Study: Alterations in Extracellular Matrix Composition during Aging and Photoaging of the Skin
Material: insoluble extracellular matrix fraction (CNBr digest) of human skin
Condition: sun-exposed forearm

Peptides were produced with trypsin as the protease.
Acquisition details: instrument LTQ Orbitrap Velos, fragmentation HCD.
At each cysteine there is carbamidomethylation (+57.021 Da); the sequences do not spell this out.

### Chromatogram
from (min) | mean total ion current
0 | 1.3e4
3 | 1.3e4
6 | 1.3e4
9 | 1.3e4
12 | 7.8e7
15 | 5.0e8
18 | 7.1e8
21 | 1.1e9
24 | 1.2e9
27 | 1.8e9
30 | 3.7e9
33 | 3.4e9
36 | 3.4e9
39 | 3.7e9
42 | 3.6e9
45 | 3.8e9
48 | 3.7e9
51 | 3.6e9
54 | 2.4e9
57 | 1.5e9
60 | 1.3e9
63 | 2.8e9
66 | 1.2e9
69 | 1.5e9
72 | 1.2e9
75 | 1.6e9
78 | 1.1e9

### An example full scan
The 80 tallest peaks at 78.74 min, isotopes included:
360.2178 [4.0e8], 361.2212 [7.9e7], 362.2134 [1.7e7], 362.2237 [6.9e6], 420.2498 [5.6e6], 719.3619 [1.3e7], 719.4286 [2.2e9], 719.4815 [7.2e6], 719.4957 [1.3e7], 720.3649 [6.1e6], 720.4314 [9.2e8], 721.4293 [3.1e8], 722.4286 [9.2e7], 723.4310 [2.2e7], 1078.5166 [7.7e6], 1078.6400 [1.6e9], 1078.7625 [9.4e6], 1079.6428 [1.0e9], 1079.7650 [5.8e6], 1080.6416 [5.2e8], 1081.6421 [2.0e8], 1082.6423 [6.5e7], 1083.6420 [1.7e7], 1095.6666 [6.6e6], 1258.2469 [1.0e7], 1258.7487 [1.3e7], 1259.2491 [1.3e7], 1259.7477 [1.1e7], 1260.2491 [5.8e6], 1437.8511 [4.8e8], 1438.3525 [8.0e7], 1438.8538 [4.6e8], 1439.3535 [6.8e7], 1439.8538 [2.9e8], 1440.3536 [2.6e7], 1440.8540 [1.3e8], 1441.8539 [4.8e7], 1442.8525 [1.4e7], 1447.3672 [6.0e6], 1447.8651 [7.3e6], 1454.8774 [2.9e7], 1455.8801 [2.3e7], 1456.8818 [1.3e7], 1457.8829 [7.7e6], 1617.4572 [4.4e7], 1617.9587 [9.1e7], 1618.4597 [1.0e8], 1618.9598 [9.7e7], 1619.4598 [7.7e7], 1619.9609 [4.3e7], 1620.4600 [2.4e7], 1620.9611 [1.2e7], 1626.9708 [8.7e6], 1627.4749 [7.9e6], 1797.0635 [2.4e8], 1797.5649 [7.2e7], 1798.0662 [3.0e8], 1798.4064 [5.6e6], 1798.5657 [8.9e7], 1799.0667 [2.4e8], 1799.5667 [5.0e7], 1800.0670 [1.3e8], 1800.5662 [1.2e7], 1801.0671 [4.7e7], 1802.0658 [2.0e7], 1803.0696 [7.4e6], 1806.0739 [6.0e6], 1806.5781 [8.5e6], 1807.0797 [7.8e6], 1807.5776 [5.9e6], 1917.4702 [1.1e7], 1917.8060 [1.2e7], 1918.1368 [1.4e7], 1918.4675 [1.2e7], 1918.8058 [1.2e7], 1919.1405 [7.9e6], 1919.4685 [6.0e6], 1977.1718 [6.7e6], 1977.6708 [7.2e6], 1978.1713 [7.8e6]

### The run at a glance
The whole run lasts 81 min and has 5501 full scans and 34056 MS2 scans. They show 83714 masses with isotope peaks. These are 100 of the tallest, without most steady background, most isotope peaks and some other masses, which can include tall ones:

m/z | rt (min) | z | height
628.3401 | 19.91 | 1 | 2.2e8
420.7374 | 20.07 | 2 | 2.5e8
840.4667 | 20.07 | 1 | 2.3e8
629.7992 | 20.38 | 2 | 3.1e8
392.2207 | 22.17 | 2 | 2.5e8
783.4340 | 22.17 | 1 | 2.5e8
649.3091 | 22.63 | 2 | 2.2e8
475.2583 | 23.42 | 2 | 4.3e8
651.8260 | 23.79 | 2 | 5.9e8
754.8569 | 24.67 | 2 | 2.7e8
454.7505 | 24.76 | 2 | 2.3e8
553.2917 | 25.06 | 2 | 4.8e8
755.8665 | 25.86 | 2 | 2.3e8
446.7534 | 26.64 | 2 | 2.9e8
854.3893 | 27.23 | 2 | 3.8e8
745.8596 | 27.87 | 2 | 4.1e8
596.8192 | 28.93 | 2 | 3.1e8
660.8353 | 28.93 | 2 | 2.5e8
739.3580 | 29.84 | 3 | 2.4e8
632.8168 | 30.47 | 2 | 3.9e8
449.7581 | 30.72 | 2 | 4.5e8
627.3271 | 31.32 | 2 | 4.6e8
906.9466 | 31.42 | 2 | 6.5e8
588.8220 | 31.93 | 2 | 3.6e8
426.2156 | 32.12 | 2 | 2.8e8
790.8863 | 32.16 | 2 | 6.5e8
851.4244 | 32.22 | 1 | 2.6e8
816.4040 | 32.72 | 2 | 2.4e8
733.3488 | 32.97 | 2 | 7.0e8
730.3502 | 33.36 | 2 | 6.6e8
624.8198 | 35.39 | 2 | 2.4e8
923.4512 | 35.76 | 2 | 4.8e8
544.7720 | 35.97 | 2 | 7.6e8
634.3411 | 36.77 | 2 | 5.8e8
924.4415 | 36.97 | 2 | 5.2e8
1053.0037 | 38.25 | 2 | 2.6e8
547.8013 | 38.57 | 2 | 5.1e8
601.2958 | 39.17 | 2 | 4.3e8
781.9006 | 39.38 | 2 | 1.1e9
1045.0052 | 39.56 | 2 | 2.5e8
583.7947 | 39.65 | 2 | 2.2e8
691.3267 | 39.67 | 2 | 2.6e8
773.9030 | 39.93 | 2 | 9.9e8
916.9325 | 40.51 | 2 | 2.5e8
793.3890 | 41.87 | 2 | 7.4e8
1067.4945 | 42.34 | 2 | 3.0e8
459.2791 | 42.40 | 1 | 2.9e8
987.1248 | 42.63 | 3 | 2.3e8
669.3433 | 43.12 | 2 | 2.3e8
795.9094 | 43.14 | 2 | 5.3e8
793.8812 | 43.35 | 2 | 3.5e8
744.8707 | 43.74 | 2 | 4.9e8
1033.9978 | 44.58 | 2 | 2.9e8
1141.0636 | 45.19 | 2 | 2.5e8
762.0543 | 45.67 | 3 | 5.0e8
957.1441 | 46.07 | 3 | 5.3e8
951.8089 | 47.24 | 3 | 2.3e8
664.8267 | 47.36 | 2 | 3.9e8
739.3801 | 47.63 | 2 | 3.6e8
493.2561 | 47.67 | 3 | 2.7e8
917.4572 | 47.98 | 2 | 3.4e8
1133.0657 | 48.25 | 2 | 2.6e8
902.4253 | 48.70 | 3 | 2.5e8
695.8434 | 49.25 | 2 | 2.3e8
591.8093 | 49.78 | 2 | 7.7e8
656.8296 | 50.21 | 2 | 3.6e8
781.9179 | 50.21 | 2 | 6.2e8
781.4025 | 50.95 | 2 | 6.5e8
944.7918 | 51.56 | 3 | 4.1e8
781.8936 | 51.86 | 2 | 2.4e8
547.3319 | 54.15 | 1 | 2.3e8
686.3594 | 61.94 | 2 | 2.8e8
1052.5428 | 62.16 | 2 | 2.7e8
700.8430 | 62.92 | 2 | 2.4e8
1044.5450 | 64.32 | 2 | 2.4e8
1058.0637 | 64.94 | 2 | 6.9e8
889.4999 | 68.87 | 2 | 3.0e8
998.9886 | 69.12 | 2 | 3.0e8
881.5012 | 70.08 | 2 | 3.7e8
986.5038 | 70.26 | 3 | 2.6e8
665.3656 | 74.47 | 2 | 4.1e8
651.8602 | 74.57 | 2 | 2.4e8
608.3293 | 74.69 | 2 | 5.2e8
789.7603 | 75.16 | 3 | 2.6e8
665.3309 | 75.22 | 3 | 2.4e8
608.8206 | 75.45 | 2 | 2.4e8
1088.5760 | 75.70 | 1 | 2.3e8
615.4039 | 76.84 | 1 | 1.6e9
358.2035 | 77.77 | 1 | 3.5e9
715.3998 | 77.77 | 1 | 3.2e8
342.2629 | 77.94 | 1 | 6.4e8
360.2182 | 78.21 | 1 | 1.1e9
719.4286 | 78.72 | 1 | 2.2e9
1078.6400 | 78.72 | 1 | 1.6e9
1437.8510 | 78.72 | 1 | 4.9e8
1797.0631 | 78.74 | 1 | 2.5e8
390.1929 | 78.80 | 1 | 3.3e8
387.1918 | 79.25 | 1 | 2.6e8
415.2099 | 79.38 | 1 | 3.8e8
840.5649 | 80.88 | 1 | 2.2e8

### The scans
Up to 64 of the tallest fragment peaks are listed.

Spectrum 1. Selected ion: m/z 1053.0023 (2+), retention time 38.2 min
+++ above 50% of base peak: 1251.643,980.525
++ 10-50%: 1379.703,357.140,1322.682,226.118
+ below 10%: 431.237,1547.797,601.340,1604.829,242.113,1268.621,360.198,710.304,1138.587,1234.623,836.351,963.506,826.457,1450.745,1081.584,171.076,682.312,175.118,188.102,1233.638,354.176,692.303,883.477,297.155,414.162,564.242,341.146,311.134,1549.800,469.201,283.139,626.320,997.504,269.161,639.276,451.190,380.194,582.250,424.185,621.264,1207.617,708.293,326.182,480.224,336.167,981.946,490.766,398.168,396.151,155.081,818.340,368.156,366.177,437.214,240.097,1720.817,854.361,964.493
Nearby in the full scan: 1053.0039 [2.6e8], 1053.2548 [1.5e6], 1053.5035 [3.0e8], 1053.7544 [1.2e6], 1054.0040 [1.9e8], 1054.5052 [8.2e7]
Labelled peaks: y1 +R 175.118, y3 +GQ 360.198, y4 +A 431.237, y6 +GI 601.340, y8 +PQ 826.457, y9 +G 883.477, y10 +P 980.525, y11 +T 1081.584, y12 +G 1138.587, y13 +P(ox) 1251.643, y13++ 626.320, y14 +A 1322.682, y15 +G 1379.703, y16 +A 1450.745, y17 +P 1547.797, y18 +G 1604.829, b11 854.361, y10-NH3 963.506, y13-H2O 1233.638, y13-NH3 1234.623, b3-H2O 240.097, b5-H2O 368.156, b9-H2O 708.293, b11-H2O 836.351, internal GP 155.081, internal P(ox)G 171.076, internal PQ 226.118, internal P(ox)GA 242.113, internal GPQ 283.139, internal PAGA 297.155, internal ADGP 341.146, internal P(ox)GAD 357.140, internal PGPQ 380.194, internal P(ox)GADG 414.162, internal PGPQG 437.214
Suggested sequence: GSP(ox)GADGPAGAP(ox)GTPGPQGIAGQR (confidence 70%)
From: Collagen alpha-1(I) chain (COL1A1, P02452), if the peptide is right

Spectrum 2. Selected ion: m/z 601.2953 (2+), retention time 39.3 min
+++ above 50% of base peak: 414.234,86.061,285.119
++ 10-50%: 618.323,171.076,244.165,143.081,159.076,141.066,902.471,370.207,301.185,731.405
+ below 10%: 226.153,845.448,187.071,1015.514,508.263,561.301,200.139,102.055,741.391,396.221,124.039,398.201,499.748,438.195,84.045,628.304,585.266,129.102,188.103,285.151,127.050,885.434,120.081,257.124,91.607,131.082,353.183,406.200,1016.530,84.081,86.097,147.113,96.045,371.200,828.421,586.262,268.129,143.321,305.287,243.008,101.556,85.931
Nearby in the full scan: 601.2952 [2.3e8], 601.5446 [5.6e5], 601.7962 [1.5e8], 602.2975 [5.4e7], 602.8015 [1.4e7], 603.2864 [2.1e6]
Labelled peaks: y1 +K 147.113, y2 +P 244.165, y3 +G 301.185, y4 +P(ox) 414.234, y5 +F 561.301, y6 +G 618.323, y7 +I 731.405, y8 +N 845.448, y9 +G 902.471, y10 +P(ox) 1015.514, y10++ 508.263, b2 +GE 187.071, y1-H2O 129.102, y2-H2O 226.153, y4-H2O 396.221, y8-NH3 828.421, y10-NH3++ 499.748, a2 159.076, internal P(ox)G-CO 143.081, internal P(ox)G 171.076, internal P(ox)GP 268.129, internal P(ox)GN 285.119, internal P(ox)GNI 398.201, E-H2O immonium 84.045, K-NH3 immonium 84.081, L/I immonium 86.097, E immonium 102.055, F immonium 120.081
Suggested sequence: GEP(ox)GNIGFP(ox)GPK (confidence 90%)
From: Collagen alpha-2(I) chain (COL1A2, P08123)

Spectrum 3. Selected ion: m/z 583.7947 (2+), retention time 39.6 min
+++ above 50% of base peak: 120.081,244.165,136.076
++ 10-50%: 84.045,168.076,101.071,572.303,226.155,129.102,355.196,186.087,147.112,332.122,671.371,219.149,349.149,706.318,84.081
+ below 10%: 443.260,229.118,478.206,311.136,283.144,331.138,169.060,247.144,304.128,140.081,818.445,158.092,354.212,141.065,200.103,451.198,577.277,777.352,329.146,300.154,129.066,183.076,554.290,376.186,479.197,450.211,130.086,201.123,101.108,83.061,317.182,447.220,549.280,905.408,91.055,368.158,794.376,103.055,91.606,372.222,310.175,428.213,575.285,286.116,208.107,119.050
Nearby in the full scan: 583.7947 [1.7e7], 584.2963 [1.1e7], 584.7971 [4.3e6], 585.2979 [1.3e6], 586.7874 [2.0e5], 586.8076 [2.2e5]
Labelled peaks: y1 +K 147.112, y2 +P 244.165, y3 +Q 372.222, y4 +A 443.260, y5 +E 572.303, y6 +V 671.371, y7 +F 818.445, b2 +QG 186.087, b3 +Y 349.149, y1-H2O 129.102, y1-NH3 130.086, y2-H2O 226.155, y3-H2O 354.212, y3-NH3 355.196, y5-H2O 554.290, b2-H2O 168.076, b2-NH3 169.060, b3-H2O 331.138, b3-NH3 332.122, b4-H2O 478.206, b5-H2O 577.277, b6-H2O 706.318, b7-H2O 777.352, b8-H2O 905.408, a1 101.071, a2 158.092, p-NH3++ 575.285, internal AQ 200.103, internal VE-CO 201.123, internal FV-CO 219.149, internal VE 229.118, internal FV 247.144, internal YF-CO 283.144, internal VEA 300.154, internal YF 311.136, internal EAQ 329.146, internal GYF 368.158, internal FVE 376.186, internal VEAQ 428.213, internal FVEA 447.220, E-H2O immonium 84.045, K-NH3 immonium 84.081, K immonium 101.108, F immonium 120.081, Y immonium 136.076
Suggested sequence: QGYFVEAQPK (confidence 99%)
From: Serum amyloid P-component (APCS, P02743)

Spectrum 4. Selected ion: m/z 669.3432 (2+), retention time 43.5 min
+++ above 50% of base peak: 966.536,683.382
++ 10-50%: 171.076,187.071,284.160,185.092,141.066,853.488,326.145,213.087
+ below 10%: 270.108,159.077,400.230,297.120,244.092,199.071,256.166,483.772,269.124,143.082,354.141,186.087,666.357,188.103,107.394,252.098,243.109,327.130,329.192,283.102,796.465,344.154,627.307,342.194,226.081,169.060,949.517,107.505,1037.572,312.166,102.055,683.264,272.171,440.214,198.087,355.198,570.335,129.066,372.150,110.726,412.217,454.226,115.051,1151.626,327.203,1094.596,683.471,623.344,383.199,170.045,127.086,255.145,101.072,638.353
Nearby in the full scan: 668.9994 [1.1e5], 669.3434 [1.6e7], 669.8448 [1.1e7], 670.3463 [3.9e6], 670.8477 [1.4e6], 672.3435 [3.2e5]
Labelled peaks: y2 +PR 272.171, y3 +G 329.192, y4 +A 400.230, y6 +GI 570.335, y7 +P(ox) 683.382, y7++ 342.194, y8 +L 796.465, y9 +G 853.488, y10 +P(ox) 966.536, y10++ 483.772, y11 +A 1037.572, y12 +G 1094.596, b2 +GE 187.071, b3 +G 244.092, b5 +GA 372.150, y2-NH3 255.145, y3-NH3 312.166, y4-NH3 383.199, y7-NH3 666.357, y10-NH3 949.517, b2-H2O 169.060, b3-H2O 226.081, b4-H2O 283.102, b5-H2O 354.141, a2 159.077, a5 344.154, internal GA-CO 101.072, internal GG 115.051, internal GA 129.066, internal P(ox)G-CO 143.082, internal P(ox)G 171.076, internal AP(ox) 185.092, internal GGA 186.087, internal P(ox)GL 284.160, internal AP(ox)GL 355.198, internal P(ox)GIAG 412.217, internal P(ox)GLP(ox)G 454.226, E immonium 102.055
Suggested sequence: GEGGAP(ox)GLP(ox)GIAGPR (confidence 90%)
From: Collagen alpha-1(III) chain (COL3A1, P02461)

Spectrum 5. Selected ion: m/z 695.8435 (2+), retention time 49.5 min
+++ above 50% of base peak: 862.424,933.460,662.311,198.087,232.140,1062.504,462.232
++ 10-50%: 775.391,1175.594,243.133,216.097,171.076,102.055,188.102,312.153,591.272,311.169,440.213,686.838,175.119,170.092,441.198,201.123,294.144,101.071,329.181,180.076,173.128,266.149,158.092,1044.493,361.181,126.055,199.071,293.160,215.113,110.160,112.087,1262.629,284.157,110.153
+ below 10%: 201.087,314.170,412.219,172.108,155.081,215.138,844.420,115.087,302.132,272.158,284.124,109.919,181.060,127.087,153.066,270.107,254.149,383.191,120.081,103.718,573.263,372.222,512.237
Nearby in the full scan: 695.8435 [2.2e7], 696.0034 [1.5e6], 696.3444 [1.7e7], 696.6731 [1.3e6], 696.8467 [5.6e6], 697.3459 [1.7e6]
Labelled peaks: y1 +R 175.119, y2 +G 232.140, y3 +E 361.181, y4 +T 462.232, y5 +E 591.272, y6 +A 662.311, y7 +L 775.391, y8 +S 862.424, y9 +A 933.460, y10 +E 1062.504, y11 +L 1175.594, y12 +S 1262.629, b2 +QS 216.097, b3 +L 329.181, y1-NH3 158.092, y2-NH3 215.113, y5-H2O 573.263, y8-H2O 844.420, y10-H2O 1044.493, b2-H2O 198.087, b2-NH3 199.071, b3-H2O 311.169, b3-NH3 312.153, b4-H2O 440.213, b4-NH3 441.198, b5-NH3 512.237, a1 101.071, a2 188.102, p-H2O++ 686.838, internal SL-CO 173.128, internal EA 201.087, internal SL 201.123, internal LE-CO 215.138, internal LE 243.133, internal ASL-H2O 254.149, internal ASL 272.158, internal AET-H2O 284.124, internal AET 302.132, internal LEA 314.170, E immonium 102.055, R-NH3 immonium 112.087
Suggested sequence: QSLEASLAETEGR (confidence 99%)
From: Keratin, type I cytoskeletal 10 (KRT10, P13645) (or a close relative)

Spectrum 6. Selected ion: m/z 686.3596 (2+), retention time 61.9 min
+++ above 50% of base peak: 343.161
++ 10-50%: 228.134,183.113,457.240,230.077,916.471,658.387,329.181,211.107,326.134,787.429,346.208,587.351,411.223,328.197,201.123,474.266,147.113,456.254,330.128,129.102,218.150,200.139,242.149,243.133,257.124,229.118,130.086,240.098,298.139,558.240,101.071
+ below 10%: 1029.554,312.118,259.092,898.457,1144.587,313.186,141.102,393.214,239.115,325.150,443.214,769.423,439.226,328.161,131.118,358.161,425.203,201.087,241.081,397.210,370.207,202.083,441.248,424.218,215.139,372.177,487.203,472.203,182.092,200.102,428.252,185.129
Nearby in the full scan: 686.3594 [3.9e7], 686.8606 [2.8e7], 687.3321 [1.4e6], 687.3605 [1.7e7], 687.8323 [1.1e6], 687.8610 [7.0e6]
Labelled peaks: y1 +K 147.113, y2 +A 218.150, y3 +Q 346.208, y4 +Q 474.266, y5 +L 587.351, y6 +A 658.387, y7 +E 787.429, y8 +E 916.471, y9 +L 1029.554, y10 +D 1144.587, b2 +LN 228.134, b3 +D 343.161, b8 898.457, y1-H2O 129.102, y1-NH3 130.086, y2-NH3 201.123, y3-H2O 328.197, y3-NH3 329.181, y4-H2O 456.254, y4-NH3 457.240, y7-H2O 769.423, b2-NH3 211.107, b3-H2O 325.150, b3-NH3 326.134, a2 200.139, internal AL 185.129, internal QA 200.102, internal EA 201.087, internal ND-CO 202.083, internal LE-CO 215.139, internal DL 229.118, internal ND 230.077, internal EE-H2O 241.081, internal LQ 242.149, internal LE 243.133, internal QQ 257.124, internal EE 259.092, internal EEA-H2O 312.118, internal ALQ 313.186, internal QQA 328.161, internal EEA 330.128, internal DLE 358.161, internal LQQ 370.207, internal LEE 372.177, internal ALQQ 441.248, internal LEEA 443.214, internal NDLE 472.203, internal DLEE 487.203, Q immonium 101.071
Suggested sequence: LNDLEEALQQAK (confidence 99%)
From: Keratin, type II cytoskeletal 2 epidermal (KRT2, P35908) (or a close relative)

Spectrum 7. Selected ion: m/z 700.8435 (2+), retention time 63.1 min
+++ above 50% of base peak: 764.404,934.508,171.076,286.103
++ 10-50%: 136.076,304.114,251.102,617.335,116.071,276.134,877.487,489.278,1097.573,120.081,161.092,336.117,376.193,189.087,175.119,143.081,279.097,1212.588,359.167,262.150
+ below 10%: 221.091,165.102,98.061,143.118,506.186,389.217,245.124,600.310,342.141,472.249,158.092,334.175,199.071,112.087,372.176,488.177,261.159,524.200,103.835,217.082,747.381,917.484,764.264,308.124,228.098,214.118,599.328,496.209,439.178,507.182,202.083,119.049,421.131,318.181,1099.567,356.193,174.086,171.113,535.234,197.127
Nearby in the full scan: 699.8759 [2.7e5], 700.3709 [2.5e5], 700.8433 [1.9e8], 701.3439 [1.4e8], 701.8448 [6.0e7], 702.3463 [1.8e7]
Labelled peaks: y1 +R 175.119, y2 +S 262.150, y3 +N 376.193, y4 +I 489.278, y5 +Q 617.335, y6 +F 764.404, y7 +I 877.487, y8 +G 934.508, y9 +Y 1097.573, y10 +D 1212.588, b2 +ST 189.087, b3 +D 304.114, b5 +YG 524.200, y1-NH3 158.092, y2-NH3 245.124, y3-NH3 359.167, y4-NH3 472.249, y5-H2O 599.328, y5-NH3 600.310, y6-NH3 747.381, y8-NH3 917.484, b2-H2O 171.076, b3-H2O 286.103, b5-H2O 506.186, a2 161.092, internal GI-CO 143.118, internal GI 171.113, internal NS-CO 174.086, internal TD-H2O 199.071, internal NS 202.083, internal TD 217.082, internal YG 221.091, internal DY-CO 251.102, internal IF 261.159, internal FQ 276.134, internal DY 279.097, internal GIF 318.181, internal YGI 334.175, internal DYG 336.117, internal QIN 356.193, internal IFQ 389.217, R-NH3 immonium 112.087, F immonium 120.081, Y immonium 136.076
Suggested sequence: STDYGIFQINSR (confidence 99%)
From: Lysozyme C (LYZ, P61626)

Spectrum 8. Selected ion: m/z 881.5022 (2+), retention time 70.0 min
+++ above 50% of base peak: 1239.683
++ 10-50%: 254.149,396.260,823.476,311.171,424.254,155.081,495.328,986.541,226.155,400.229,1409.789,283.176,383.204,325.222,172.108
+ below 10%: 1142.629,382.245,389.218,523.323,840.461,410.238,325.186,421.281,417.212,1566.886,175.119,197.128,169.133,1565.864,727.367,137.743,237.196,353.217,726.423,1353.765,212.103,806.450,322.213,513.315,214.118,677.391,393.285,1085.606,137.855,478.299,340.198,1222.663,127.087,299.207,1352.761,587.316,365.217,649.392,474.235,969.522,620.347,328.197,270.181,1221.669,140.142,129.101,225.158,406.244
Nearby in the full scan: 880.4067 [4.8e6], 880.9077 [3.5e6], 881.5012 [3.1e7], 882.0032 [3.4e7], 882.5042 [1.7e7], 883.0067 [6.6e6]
Labelled peaks: y1 +R 175.119, y4 +PGA 400.229, y5 +L 513.315, y8 +GGV 726.423, y9 +P 823.476, y10 +Y 986.541, y11 +V 1085.606, y12 +G 1142.629, y13 +P 1239.683, y13++ 620.347, y14 +L 1352.761, y15 +G 1409.789, y17 +GV 1565.864, b2 +VP 197.128, b3 +G 254.149, b4 +V 353.217, b5 +G 410.238, b6 +L 523.323, b8 +PG 677.391, y4-NH3 383.204, y9-NH3 806.450, y13-NH3 1222.663, a2 169.133, a3 226.155, a4 325.222, a5 382.245, a6 495.328, internal PG-CO 127.087, internal PG 155.081, internal PGG 212.103, internal GVG 214.118, internal VGL 270.181, internal PGVG 311.171, internal GLPG 325.186, internal PGVY 417.212, internal PGVGL 424.254, y14 isotope 1353.765
Suggested sequence: VPGVGLPGVYPGGVLPGAR (confidence 99%)
From: Elastin (ELN, P15502)

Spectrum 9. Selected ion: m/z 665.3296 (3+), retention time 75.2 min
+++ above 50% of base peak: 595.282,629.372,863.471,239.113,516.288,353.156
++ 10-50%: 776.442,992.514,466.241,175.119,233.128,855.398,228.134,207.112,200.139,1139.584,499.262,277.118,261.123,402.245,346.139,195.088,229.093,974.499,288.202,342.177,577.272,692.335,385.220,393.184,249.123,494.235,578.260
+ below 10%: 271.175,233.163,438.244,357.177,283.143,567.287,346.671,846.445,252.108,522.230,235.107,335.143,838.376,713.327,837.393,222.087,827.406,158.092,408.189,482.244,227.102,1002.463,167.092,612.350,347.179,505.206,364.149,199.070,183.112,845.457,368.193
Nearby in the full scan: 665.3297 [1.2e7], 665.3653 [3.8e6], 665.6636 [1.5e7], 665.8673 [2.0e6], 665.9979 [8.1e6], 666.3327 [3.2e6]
Labelled peaks: y1 +R 175.119, y2 +L 288.202, y3 +N 402.245, y4 +N 516.288, y5 +I 629.372, y6 +F 776.442, y7 +S 863.471, y8 +E 992.514, y9 +F 1139.584, b2 +TH 239.113, b3 +N 353.156, b4 +L 466.241, b5 +E 595.282, b6 +P 692.335, b6++ 346.671, b7 +Y 855.398, b8 +F 1002.463, y1-NH3 158.092, y2-NH3 271.175, y3-NH3 385.220, y4-NH3 499.262, y5-NH3 612.350, y7-H2O 845.457, y7-NH3 846.445, y8-H2O 974.499, b3-H2O 335.143, b5-H2O 577.272, b5-NH3 578.260, b7-H2O 837.393, b7-NH3 838.376, a4 438.244, a5 567.287, a7 827.406, internal NL-CO 200.139, internal SF-CO 207.112, internal EP 227.102, internal NL 228.134, internal NN 229.093, internal PY-CO 233.128, internal SF 235.107, internal FE-CO 249.123, internal HN 252.108, internal PY 261.123, internal FE 277.118, internal INN 342.177, internal FES-H2O 346.139, internal NLE 357.177, internal FES 364.149, internal PYF 408.189, internal HNLE 494.235
Suggested sequence: THNLEPYFESFINNLR (confidence 99%)
From: Keratin, type II cytoskeletal 1 (KRT1, P04264) (or a close relative)

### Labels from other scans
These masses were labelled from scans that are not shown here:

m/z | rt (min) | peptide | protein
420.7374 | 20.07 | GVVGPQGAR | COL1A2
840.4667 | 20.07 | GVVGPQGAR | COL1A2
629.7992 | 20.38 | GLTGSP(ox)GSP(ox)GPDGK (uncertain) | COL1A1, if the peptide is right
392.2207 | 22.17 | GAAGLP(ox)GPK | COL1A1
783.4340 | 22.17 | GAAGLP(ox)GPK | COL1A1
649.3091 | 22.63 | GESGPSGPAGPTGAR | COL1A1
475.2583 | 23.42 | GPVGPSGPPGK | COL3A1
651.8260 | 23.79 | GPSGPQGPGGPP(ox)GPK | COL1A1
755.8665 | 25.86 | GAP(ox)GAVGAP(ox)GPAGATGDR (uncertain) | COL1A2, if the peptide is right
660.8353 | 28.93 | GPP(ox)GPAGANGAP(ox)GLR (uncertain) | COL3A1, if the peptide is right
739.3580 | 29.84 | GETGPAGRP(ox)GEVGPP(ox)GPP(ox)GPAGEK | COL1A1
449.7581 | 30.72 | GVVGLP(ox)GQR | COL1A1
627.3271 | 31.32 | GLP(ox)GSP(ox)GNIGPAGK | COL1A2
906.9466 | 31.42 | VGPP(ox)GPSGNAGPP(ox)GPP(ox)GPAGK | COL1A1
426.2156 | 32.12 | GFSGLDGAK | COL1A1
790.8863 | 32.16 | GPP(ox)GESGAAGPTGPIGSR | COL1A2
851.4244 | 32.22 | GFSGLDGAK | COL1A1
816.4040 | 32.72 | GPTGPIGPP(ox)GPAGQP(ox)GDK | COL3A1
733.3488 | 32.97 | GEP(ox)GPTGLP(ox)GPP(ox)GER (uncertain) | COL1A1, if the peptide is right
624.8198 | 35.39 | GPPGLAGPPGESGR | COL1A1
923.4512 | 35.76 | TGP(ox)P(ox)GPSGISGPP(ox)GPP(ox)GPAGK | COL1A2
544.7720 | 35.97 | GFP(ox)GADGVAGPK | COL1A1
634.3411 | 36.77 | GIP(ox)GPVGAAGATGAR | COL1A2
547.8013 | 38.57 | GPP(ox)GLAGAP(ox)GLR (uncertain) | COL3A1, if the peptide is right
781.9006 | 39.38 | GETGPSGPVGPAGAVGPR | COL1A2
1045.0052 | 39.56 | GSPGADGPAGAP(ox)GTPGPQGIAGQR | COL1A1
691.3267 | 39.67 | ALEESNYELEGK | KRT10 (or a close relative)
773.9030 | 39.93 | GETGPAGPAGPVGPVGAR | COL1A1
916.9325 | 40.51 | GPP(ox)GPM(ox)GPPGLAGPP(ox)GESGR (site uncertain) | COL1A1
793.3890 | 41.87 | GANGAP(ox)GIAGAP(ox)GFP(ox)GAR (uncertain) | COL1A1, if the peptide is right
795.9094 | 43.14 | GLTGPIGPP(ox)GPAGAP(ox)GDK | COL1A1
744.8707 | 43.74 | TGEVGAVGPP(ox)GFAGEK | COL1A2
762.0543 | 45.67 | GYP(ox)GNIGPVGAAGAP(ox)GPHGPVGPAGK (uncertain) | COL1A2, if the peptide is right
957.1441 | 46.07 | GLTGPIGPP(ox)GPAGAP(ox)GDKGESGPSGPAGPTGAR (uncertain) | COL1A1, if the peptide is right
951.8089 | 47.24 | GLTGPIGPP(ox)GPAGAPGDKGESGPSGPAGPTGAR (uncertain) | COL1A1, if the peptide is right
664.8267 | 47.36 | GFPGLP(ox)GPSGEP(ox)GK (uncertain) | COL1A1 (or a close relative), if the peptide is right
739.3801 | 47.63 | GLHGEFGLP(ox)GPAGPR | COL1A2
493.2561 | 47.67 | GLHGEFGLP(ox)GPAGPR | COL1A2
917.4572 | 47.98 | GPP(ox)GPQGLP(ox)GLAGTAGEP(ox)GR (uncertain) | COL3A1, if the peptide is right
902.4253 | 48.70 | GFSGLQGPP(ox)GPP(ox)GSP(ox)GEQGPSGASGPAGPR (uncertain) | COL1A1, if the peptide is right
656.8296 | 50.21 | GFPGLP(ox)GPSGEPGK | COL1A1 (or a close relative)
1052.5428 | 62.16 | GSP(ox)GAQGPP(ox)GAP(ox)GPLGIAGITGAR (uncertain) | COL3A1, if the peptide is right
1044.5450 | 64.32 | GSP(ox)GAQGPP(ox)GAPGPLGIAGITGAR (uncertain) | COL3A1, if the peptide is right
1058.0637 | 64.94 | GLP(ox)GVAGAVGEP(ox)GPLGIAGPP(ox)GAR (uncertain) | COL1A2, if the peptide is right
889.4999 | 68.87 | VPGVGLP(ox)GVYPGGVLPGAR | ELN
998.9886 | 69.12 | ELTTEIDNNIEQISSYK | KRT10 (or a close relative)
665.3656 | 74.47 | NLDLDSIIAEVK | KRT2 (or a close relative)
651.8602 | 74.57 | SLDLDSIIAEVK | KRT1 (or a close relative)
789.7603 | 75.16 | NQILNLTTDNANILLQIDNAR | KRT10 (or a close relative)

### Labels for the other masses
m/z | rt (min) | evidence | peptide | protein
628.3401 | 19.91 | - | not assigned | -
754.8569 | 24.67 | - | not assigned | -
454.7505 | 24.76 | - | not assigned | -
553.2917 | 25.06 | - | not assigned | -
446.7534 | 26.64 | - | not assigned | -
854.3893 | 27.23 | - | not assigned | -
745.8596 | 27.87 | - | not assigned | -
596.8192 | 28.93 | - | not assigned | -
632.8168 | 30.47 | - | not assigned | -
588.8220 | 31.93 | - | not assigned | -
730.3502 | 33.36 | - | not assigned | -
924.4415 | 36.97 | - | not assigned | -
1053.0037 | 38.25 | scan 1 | GSP(ox)GADGPAGAP(ox)GTPGPQGIAGQR (uncertain) | COL1A1, if the peptide is right
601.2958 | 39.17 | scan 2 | GEP(ox)GNIGFP(ox)GPK | COL1A2
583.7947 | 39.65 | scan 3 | QGYFVEAQPK | APCS
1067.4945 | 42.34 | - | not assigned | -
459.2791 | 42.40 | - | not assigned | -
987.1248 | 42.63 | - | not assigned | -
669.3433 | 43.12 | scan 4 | GEGGAP(ox)GLP(ox)GIAGPR | COL3A1
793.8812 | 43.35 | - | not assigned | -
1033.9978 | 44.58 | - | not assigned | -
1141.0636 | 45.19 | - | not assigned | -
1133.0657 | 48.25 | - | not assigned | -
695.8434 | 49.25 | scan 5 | QSLEASLAETEGR | KRT10 (or a close relative)
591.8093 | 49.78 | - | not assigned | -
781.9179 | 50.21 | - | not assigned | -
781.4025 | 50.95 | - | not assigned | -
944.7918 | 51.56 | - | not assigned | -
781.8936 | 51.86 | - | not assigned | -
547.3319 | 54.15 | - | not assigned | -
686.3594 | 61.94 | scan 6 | LNDLEEALQQAK | KRT2 (or a close relative)
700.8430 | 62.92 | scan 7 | STDYGIFQINSR | LYZ
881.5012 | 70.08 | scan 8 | VPGVGLPGVYPGGVLPGAR | ELN
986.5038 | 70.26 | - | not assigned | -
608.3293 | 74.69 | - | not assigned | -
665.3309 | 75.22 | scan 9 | THNLEPYFESFINNLR | KRT1 (or a close relative)
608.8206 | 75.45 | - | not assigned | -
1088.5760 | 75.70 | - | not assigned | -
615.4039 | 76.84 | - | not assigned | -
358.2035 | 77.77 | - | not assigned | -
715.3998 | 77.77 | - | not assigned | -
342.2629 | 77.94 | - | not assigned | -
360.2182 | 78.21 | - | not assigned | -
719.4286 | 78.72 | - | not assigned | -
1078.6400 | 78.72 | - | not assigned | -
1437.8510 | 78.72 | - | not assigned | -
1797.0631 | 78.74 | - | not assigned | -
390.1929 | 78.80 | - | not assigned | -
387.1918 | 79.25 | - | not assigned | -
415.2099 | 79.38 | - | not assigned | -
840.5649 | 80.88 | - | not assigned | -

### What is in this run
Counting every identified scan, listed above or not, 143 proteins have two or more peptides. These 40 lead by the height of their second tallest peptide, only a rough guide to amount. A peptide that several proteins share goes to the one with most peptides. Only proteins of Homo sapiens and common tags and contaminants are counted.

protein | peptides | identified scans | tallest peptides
Collagen alpha-1(I) chain (COL1A1, P02452) | 66 | 332 | 9.9e8 7.6e8 7.4e8
Collagen alpha-2(I) chain (COL1A2, P08123) | 58 | 259 | 1.1e9 6.9e8 6.5e8
Collagen alpha-1(III) chain (COL3A1, P02461) | 46 | 210 | 5.1e8 4.3e8 3.4e8
Keratin, type II cytoskeletal 2 epidermal (KRT2, P35908) | 46 | 95 | 4.1e8 3.3e8 2.9e8
Keratin, type I cytoskeletal 10 (KRT10, P13645) | 44 | 109 | 3.0e8 2.6e8 2.6e8
Keratin, type II cytoskeletal 1 (KRT1, P04264) | 31 | 75 | 2.4e8 2.4e8 2.1e8
Elastin (ELN, P15502) | 26 | 50 | 3.7e8 1.9e8 1.8e8
Serum amyloid P-component (APCS, P02743) | 8 | 17 | 2.2e8 1.6e8 1.5e8
Trypsin (P00761, Sus scrofa), a common contaminant | 4 | 12 | 1.6e8 1.4e8 4.7e7
Neutrophil defensin 3 (DEFA3, P59666) (or a close relative) | 2 | 4 | 2.0e8 1.0e8
Lysozyme C (LYZ, P61626) | 12 | 19 | 2.4e8 8.9e7 2.1e7
Keratin, type II cytoskeletal 5 (KRT5, P13647) | 24 | 40 | 1.0e8 8.4e7 7.0e7
Metalloproteinase inhibitor 3 (TIMP3, P35625) | 9 | 17 | 8.1e7 6.1e7 2.6e7
Keratin, type I cytoskeletal 14 (KRT14, P02533) | 24 | 39 | 6.3e7 5.4e7 4.5e7
Vitronectin (VTN, P04004) | 7 | 16 | 6.0e7 3.1e7 1.8e7
Complement C3 (C3, P01024) | 3 | 7 | 4.0e7 2.9e7 7.1e6
Collagen alpha-3(VI) chain (COL6A3, P12111) | 60 | 74 | 2.7e7 2.5e7 2.3e7
Collagen alpha-2(V) chain (COL5A2, P05997) | 10 | 13 | 2.5e7 2.3e7 2.1e7
Fibulin-2 (FBLN2, P98095) | 14 | 23 | 1.4e8 2.0e7 1.0e7
Immunoglobulin gamma-1 heavy chain (P0DOX5) (or a close relative) | 10 | 16 | 5.2e7 1.9e7 1.8e7
Cadherin-1 (CDH1, P12830) | 4 | 6 | 5.1e7 1.9e7 3.5e6
Decorin (DCN, P07585) | 9 | 13 | 3.2e7 1.8e7 6.1e6
Collagen alpha-1(VI) chain (COL6A1, P12109) | 16 | 19 | 2.3e7 1.7e7 1.4e7
Fibrillin-1 (FBN1, P35555) | 46 | 53 | 1.9e7 1.6e7 1.5e7
Desmoplakin (DSP, P15924) | 41 | 45 | 1.6e7 1.6e7 1.5e7
Clusterin (CLU, P10909) | 7 | 9 | 4.9e7 1.6e7 7.4e6
Microfibril-associated glycoprotein 4 (MFAP4, P55083) | 4 | 6 | 2.1e7 1.6e7 5.6e6
Vimentin (VIM, P08670) | 22 | 24 | 4.2e7 1.5e7 1.4e7
Collagen alpha-2(VI) chain (COL6A2, P12110) | 16 | 23 | 1.9e7 1.4e7 1.3e7
Fibulin-1 (FBLN1, P23142) | 13 | 17 | 2.0e7 1.4e7 1.2e7
Transforming growth factor-beta-induced protein ig-h3 (TGFBI, Q15582) | 12 | 14 | 1.6e7 1.4e7 6.6e6
Collagen alpha-1(V) chain (COL5A1, P20908) | 7 | 11 | 3.3e7 1.4e7 7.4e6
Phospholipase A2, membrane associated (PLA2G2A, P14555) | 5 | 7 | 2.1e7 1.4e7 1.0e7
Albumin (ALB, P02768) | 24 | 32 | 1.7e7 1.3e7 8.0e6
Serine protease HTRA1 (HTRA1, Q92743) | 4 | 5 | 1.5e7 1.3e7 8.3e6
Junction plakoglobin (JUP, P14923) | 16 | 18 | 8.1e7 1.2e7 7.6e6
Collagen alpha-2(IV) chain (COL4A2, P08572) | 12 | 15 | 3.9e7 1.1e7 6.4e6
Galectin-7 (LGALS7, P47929) | 7 | 10 | 1.3e7 1.1e7 1.0e7
Histone H4 (H4C1, P62805) | 5 | 6 | 2.7e7 1.1e7 9.1e6
Stromal cell-derived factor 1 (CXCL12, P48061) | 4 | 6 | 4.9e7 1.1e7 7.1e6